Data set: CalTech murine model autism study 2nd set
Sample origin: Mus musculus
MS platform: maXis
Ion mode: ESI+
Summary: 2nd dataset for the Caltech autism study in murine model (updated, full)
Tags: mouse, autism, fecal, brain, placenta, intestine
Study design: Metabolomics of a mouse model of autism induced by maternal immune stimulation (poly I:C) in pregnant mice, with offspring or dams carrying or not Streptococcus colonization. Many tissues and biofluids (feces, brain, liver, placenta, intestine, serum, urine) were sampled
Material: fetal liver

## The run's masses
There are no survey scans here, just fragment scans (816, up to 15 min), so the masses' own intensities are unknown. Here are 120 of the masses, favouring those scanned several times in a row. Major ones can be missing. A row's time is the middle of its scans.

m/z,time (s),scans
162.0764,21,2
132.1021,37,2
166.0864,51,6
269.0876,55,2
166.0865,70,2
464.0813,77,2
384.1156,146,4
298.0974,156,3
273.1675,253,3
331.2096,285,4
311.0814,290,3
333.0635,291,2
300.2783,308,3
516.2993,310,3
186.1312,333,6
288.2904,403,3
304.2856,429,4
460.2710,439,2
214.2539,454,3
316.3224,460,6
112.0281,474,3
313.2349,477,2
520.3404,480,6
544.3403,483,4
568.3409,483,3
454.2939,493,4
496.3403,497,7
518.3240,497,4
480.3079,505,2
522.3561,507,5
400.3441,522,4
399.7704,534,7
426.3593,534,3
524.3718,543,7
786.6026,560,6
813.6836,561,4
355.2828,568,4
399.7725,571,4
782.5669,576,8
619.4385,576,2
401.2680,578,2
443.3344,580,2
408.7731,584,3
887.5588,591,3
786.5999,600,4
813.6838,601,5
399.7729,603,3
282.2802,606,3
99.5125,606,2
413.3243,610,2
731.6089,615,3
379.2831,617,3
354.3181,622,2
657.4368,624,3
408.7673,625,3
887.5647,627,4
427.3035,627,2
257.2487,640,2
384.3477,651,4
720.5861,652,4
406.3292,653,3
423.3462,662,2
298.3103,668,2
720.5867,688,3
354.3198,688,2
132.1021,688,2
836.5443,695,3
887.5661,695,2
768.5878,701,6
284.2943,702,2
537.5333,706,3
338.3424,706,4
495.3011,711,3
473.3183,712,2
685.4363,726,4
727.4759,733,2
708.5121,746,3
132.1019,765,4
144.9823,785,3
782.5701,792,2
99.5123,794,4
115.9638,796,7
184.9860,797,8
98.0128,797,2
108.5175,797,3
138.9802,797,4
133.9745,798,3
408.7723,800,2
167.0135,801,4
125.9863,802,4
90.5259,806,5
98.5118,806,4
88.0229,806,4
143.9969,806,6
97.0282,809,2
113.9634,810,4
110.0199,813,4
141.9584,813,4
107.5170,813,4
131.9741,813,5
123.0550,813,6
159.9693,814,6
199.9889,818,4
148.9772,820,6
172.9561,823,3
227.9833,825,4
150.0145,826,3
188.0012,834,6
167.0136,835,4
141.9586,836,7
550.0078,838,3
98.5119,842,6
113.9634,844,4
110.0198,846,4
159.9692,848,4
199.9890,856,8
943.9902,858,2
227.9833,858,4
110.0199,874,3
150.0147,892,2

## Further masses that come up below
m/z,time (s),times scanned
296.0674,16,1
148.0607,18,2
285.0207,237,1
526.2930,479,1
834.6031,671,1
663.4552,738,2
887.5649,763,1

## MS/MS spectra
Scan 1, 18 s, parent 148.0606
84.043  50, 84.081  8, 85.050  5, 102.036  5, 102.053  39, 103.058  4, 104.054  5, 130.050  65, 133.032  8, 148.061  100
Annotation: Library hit: glutamic acid; C5H9NO4; [M+H]+; NC(CCC(=O)O)C(=O)O.
Peak assignments:
  84.043: C4H6NO+ (loss of CH2O2 + H2O)
  130.050: C5H8NO3+ (loss of H2O)
  148.061: C5H10NO4+ (precursor)

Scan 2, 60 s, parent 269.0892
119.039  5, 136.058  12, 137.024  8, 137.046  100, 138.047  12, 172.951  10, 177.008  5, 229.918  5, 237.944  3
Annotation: Likely Inosine, O=c1nc[nH]c2c1ncn2C1OC(CO)C(O)C1O (C10H12N4O5, [M+H]+). Estimated probability 0.89.
Peak assignments:
  137.024: C7H5O3+
  137.046: C5H5N4O+ from *n1cnc2c(=O)nc[nH]c21
Possible structures for C10H12N4O5 [M+H]+ (probability):
  Inosine, O=c1nc[nH]c2c1ncn2C1OC(CO)C(O)C1O, p=89%
  something else, p=11%

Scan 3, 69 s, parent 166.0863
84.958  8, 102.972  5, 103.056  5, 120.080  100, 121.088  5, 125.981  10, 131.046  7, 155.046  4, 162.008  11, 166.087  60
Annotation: Likely Phenylalanine, NC(Cc1ccccc1)C(=O)O (C9H11NO2, [M+H]+). A better scan would help confirm this. Estimated probability 0.73.
Peak assignments:
  120.080: C8H10N+ phenylalanine immonium
  166.087: C9H12NO2+ (precursor)
Possible structures for C9H11NO2 [M+H]+ (probability):
  Phenylalanine, NC(Cc1ccccc1)C(=O)O, p=73%
  something else, p=27%

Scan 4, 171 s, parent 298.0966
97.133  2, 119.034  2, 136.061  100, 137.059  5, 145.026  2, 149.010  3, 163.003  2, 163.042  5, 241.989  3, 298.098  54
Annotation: Likely 5'-methylthioadenosine, CSCC1OC(n2cnc3c(N)ncnc32)C(O)C1O (C11H15N5O3S, [M+H]+). Estimated probability 0.81.
Peak assignments:
  136.061: C5H6N5+ protonated adenine
  163.042: C6H11O3S+ from *C1OC(CSC)C(O)C1O
  298.098: C11H16N5O3S+ (precursor)
Possible structures for C11H15N5O3S [M+H]+ (probability):
  5'-methylthioadenosine, CSCC1OC(n2cnc3c(N)ncnc32)C(O)C1O, p=81%
  something else, p=19%

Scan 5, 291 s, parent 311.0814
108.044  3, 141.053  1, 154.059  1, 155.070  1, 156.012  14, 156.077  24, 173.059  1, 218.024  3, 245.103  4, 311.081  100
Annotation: [M+H]+, C12H14N4O4S, c1c(NS(=O)(=O)c2ccc(N)cc2)nc(OC)nc1OC, Sulfadimethoxine [level 2] The spectrum does not separate it from Sulfadoxine (COc1ncnc(NS(=O)(=O)c2ccc(N)cc2)c1OC).
Peak assignments:
  108.044: C6H6NO+
  156.012: C6H6NO2S+
  156.077: C6H10N3O2+
  218.024: C6H8N3O4S+ (loss of C6H7N)
  245.103: C12H13N4O2+ (loss of H2O2S)
  311.081: C12H15N4O4S+ (precursor)

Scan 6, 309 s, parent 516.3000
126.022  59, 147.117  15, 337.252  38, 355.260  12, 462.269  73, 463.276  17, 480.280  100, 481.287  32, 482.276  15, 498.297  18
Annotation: Tentative: taurohyocholic acid (C26H45NO7S, [M+H]+), C(C)(CCC(=O)NCCS(=O)(=O)O)C1CCC2C3C(O)C(O)C4CC(O)CCC4(C)C3CCC12C, or a close isomer.
Peak assignments:
  126.022: C2H8NO3S+
  337.252: C24H33O+
  462.269: C26H40NO4S+ (loss of 3 H2O)
  480.280: C26H42NO5S+ (loss of 2 H2O)

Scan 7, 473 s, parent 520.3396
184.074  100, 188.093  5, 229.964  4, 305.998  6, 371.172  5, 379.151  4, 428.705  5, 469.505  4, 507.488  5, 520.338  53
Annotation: Lipid: LPC 18:2 (C26H50NO7P, [M+H]+).
Peak assignments:
  184.074: C5H15NO4P+
  188.093: C8H14NO4+
  520.338: C26H51NO7P+ (precursor)

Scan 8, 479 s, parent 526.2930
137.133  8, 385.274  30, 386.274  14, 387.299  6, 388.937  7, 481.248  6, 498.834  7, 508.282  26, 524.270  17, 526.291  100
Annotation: LPE 22:6, C27H44NO7P, [M+H]+; lysophosphatidylethanolamine by its class-specific fragments. The chain is known only by its carbons and double bonds.
Peak assignments:
  137.133: C10H17+
  385.274: C25H37O3+
  508.282: C27H43NO6P+ (loss of H2O)
  526.291: C27H45NO7P+ (precursor)

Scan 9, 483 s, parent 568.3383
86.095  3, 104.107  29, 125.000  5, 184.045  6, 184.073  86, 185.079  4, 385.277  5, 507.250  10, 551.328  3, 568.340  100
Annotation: [M+H]+ of LPC 22:6, C30H50NO7P (rule-based lipid annotation).
Peak assignments:
  104.107: C5H14NO+
  125.000: C2H6O4P+
  184.073: C5H15NO4P+
  568.340: C30H51NO7P+ (precursor)

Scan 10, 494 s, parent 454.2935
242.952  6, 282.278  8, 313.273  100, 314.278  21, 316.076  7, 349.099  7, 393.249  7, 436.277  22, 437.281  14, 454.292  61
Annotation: Level 3: LPE 16:0 | C21H44NO7P | [M+H]+.
Peak assignments:
  282.278: C18H36NO+
  313.273: C19H37O3+
  454.292: C21H45NO7P+ (precursor)

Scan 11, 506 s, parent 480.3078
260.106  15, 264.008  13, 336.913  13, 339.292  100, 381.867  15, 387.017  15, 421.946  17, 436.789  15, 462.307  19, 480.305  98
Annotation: [M+H]+ of LPE 18:1, C23H46NO7P (rule-based lipid annotation).
Peak assignments:
  339.292: C21H39O3+
  480.305: C23H47NO7P+ (precursor)

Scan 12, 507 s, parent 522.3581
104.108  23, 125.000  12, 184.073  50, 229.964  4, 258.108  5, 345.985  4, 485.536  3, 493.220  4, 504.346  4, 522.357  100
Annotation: LPC 18:1, C26H52NO7P, [M+H]+; lysophosphatidylcholine by its class-specific fragments.
Peak assignments:
  104.108: C5H14NO+
  125.000: C2H6O4P+
  184.073: C5H15NO4P+
  504.346: C26H51NO6P+ (loss of H2O)
  522.357: C26H53NO7P+ (precursor)

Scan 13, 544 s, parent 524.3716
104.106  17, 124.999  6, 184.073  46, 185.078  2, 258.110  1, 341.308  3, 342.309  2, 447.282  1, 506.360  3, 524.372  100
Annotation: Fragments are those of a lysophosphatidylcholine. Mass fits LPC 18:0, C26H54NO7P, as [M+H]+.
Peak assignments:
  104.106: C5H14NO+
  124.999: C2H6O4P+
  184.073: C5H15NO4P+
  506.360: C26H53NO6P+ (loss of H2O)
  524.372: C26H55NO7P+ (precursor)

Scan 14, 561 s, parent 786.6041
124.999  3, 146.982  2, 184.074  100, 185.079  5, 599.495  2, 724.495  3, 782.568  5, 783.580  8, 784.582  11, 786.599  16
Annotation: [M+H]+ of PC 36:2, C44H84NO8P (rule-based lipid annotation). Sum composition; the individual chains are not resolved.
Peak assignments:
  184.074: C5H15NO4P+
  786.599: C44H85NO8P+ (precursor)

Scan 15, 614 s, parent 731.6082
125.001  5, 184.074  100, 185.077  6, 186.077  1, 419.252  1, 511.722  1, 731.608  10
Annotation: [M+H]+ of SM 36:1;O2, C41H83N2O6P (rule-based lipid annotation).
Peak assignments:
  125.001: C2H6O4P+
  184.074: C5H15NO4P+
  731.608: C41H84N2O6P+ (precursor)

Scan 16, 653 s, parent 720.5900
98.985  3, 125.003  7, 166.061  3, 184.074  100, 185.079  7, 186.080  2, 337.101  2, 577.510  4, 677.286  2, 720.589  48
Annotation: ether phosphatidylcholine; PC O-32:0; C40H82NO7P; [M+H]+. Only the total of carbons and double bonds is known.
Peak assignments:
  184.074: C5H15NO4P+
  720.589: C40H83NO7P+ (precursor)

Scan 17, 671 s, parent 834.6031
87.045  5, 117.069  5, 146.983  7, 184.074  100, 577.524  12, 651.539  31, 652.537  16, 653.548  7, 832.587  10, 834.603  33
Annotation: Probably PC 40:6, C48H84NO8P, as [M+H]+. Estimated probability 0.88.
Peak assignments:
  87.045: C4H7O2+
  117.069: C9H9+
  146.983: C4H4O4P+
  184.074: C5H15NO4P+
  834.603: C48H85NO8P+ (precursor)

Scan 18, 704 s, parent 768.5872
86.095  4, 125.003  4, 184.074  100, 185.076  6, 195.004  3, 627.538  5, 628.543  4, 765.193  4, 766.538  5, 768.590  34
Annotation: ether phosphatidylcholine; PC O-36:4; C44H82NO7P; [M+H]+. Sum composition; the individual chains are not resolved.
Peak assignments:
  184.074: C5H15NO4P+
  627.538: C41H71O4+
  768.590: C44H83NO7P+ (precursor)

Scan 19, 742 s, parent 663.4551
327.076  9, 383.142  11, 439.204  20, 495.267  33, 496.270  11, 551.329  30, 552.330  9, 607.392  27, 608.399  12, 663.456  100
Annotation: Level 2: Tris(2,4-di-tert-butylphenyl)phosphate | C42H63O4P | [M+H]+ | CC(C)(C)c1ccc(OP(=O)(Oc2ccc(C(C)(C)C)cc2C(C)(C)C)Oc2ccc(C(C)(C)C)cc2C(C)(C)C)c(C(C)(C)C)c1 No standard was run, so an isomer is possible.
Peak assignments:
  327.076: C18H16O4P+
  383.142: C22H24O4P+
  439.204: C26H32O4P+
  495.267: C30H40O4P+
  551.329: C34H48O4P+
  607.392: C38H56O4P+ (loss of C4H8)
  608.399: C38H57O4P+•
  663.456: C42H64O4P+ (precursor)

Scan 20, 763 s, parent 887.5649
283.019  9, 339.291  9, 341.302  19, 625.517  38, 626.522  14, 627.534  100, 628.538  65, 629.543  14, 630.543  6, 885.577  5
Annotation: Tentatively the lipid PI 38:4 (C47H83O13P, [M+H]+). Estimated probability 0.51.
Peak assignments:
  339.291: C21H39O3+
  627.534: C41H71O4+

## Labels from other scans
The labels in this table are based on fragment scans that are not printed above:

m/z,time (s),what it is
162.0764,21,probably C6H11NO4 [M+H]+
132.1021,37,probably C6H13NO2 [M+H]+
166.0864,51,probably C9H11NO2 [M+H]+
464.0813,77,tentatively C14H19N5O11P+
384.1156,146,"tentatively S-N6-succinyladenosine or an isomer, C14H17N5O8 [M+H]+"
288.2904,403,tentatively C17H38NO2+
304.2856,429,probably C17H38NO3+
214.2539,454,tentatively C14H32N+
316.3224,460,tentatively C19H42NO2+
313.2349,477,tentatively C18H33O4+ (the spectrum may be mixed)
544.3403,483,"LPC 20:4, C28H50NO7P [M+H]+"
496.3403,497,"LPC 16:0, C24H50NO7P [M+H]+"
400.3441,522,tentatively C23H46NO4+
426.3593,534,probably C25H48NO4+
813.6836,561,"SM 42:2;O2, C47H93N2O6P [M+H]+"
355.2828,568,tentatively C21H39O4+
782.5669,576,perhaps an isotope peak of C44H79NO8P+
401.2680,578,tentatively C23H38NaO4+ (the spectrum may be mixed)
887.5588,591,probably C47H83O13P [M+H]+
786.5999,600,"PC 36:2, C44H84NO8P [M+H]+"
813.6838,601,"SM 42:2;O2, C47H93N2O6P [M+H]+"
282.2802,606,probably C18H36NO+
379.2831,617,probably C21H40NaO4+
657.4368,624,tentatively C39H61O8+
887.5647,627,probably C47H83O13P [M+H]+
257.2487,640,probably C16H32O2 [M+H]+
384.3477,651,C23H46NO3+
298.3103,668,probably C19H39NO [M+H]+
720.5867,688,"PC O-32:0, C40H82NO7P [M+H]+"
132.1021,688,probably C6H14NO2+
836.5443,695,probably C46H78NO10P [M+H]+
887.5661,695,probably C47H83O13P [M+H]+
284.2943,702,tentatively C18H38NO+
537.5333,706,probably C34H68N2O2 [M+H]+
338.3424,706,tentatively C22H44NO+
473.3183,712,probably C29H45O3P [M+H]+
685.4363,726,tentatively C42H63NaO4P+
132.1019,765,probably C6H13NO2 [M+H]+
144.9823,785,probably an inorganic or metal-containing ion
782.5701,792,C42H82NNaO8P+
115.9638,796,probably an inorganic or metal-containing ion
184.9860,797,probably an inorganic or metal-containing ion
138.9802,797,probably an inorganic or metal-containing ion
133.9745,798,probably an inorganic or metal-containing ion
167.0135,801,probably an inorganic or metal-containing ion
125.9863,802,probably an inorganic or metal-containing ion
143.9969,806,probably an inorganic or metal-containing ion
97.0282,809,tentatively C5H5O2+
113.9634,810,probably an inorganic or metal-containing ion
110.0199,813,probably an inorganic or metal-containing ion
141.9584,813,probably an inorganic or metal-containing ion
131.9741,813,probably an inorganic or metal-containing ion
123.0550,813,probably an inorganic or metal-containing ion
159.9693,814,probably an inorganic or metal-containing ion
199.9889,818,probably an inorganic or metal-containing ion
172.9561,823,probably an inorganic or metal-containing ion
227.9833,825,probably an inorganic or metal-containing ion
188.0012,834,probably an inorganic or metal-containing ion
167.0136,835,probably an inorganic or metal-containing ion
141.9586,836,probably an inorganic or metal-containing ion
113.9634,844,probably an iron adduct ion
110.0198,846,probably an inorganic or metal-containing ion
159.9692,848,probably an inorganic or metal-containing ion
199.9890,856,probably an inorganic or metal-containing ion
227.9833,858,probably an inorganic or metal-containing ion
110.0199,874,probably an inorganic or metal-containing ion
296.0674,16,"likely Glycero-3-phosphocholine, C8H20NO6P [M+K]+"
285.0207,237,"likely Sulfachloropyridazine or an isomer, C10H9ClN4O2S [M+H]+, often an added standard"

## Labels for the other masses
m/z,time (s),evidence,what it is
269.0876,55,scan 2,"likely Inosine, C10H12N4O5 [M+H]+"
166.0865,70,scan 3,"likely Phenylalanine, C9H11NO2 [M+H]+"
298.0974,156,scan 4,"likely 5'-methylthioadenosine, C11H15N5O3S [M+H]+"
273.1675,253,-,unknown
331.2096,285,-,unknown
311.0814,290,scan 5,"putatively Sulfadimethoxine or an isomer, C12H14N4O4S [M+H]+, often an added standard"
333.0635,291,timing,"probably [M+Na]+ of the molecule that gives 311.0814 (putatively Sulfadimethoxine or an isomer), often an added standard"
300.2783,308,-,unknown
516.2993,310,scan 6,"tentatively taurohyocholic acid or an isomer, C26H45NO7S [M+H]+"
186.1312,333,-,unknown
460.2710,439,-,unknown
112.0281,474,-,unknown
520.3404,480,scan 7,"LPC 18:2, C26H50NO7P [M+H]+"
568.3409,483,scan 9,"LPC 22:6, C30H50NO7P [M+H]+"
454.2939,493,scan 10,"LPE 16:0, C21H44NO7P [M+H]+"
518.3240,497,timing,probably [M+Na]+ of the molecule that gives 496.3403 (LPC 16:0)
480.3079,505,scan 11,"LPE 18:1, C23H46NO7P [M+H]+"
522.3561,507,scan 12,"LPC 18:1, C26H52NO7P [M+H]+"
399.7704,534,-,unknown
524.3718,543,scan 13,"LPC 18:0, C26H54NO7P [M+H]+"
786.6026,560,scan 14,"PC 36:2, C44H84NO8P [M+H]+"
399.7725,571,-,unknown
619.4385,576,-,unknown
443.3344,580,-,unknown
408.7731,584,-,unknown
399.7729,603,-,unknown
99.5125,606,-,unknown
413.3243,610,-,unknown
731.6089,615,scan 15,"SM 36:1;O2, C41H83N2O6P [M+H]+"
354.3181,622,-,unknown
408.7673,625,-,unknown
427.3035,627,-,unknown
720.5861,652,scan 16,"PC O-32:0, C40H82NO7P [M+H]+"
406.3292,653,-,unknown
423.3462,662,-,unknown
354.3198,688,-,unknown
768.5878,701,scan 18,"PC O-36:4, C44H82NO7P [M+H]+"
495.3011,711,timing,probably [M+Na]+ of the molecule that gives 473.3183 (C29H45O3P)
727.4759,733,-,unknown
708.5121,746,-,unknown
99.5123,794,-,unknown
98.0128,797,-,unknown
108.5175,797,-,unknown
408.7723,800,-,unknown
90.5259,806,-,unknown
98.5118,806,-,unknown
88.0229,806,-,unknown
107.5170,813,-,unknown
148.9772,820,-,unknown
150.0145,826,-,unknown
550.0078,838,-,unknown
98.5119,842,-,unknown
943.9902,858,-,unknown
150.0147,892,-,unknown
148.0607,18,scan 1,"putatively glutamic acid, C5H9NO4 [M+H]+"
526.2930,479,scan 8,"LPE 22:6, C27H44NO7P [M+H]+"
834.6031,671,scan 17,"likely PC 40:6, C48H84NO8P [M+H]+"
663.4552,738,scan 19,"putatively Tris(2,4-di-tert-butylphenyl)phosphate, C42H63O4P [M+H]+, usually a lab contaminant"
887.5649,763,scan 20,"tentatively PI 38:4, C47H83O13P [M+H]+"

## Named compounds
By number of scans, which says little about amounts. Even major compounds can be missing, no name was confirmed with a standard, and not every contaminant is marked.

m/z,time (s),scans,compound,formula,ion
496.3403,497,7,LPC 16:0,C24H50NO7P,[M+H]+
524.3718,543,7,LPC 18:0,C26H54NO7P,[M+H]+
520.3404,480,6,LPC 18:2,C26H50NO7P,[M+H]+
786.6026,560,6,PC 36:2,C44H84NO8P,[M+H]+
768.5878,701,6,PC O-36:4,C44H82NO7P,[M+H]+
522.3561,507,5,LPC 18:1,C26H52NO7P,[M+H]+
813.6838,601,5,SM 42:2;O2,C47H93N2O6P,[M+H]+
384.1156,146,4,tentatively S-N6-succinyladenosine or an isomer,C14H17N5O8,[M+H]+
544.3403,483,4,LPC 20:4,C28H50NO7P,[M+H]+
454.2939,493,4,LPE 16:0,C21H44NO7P,[M+H]+
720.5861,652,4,PC O-32:0,C40H82NO7P,[M+H]+
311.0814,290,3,"putatively Sulfadimethoxine or an isomer, often an added standard",C12H14N4O4S,[M+H]+
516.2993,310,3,tentatively taurohyocholic acid or an isomer,C26H45NO7S,[M+H]+
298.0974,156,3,likely 5'-methylthioadenosine,C11H15N5O3S,[M+H]+
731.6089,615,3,SM 36:1;O2,C41H83N2O6P,[M+H]+
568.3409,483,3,LPC 22:6,C30H50NO7P,[M+H]+
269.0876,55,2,likely Inosine,C10H12N4O5,[M+H]+
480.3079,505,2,LPE 18:1,C23H46NO7P,[M+H]+
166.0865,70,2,likely Phenylalanine,C9H11NO2,[M+H]+
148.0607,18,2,putatively glutamic acid,C5H9NO4,[M+H]+
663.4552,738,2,"putatively Tris(2,4-di-tert-butylphenyl)phosphate, usually a lab contaminant",C42H63O4P,[M+H]+
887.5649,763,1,tentatively PI 38:4,C47H83O13P,[M+H]+
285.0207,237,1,"likely Sulfachloropyridazine or an isomer, often an added standard",C10H9ClN4O2S,[M+H]+
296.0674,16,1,likely Glycero-3-phosphocholine,C8H20NO6P,[M+K]+
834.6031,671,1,likely PC 40:6,C48H84NO8P,[M+H]+
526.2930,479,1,LPE 22:6,C27H44NO7P,[M+H]+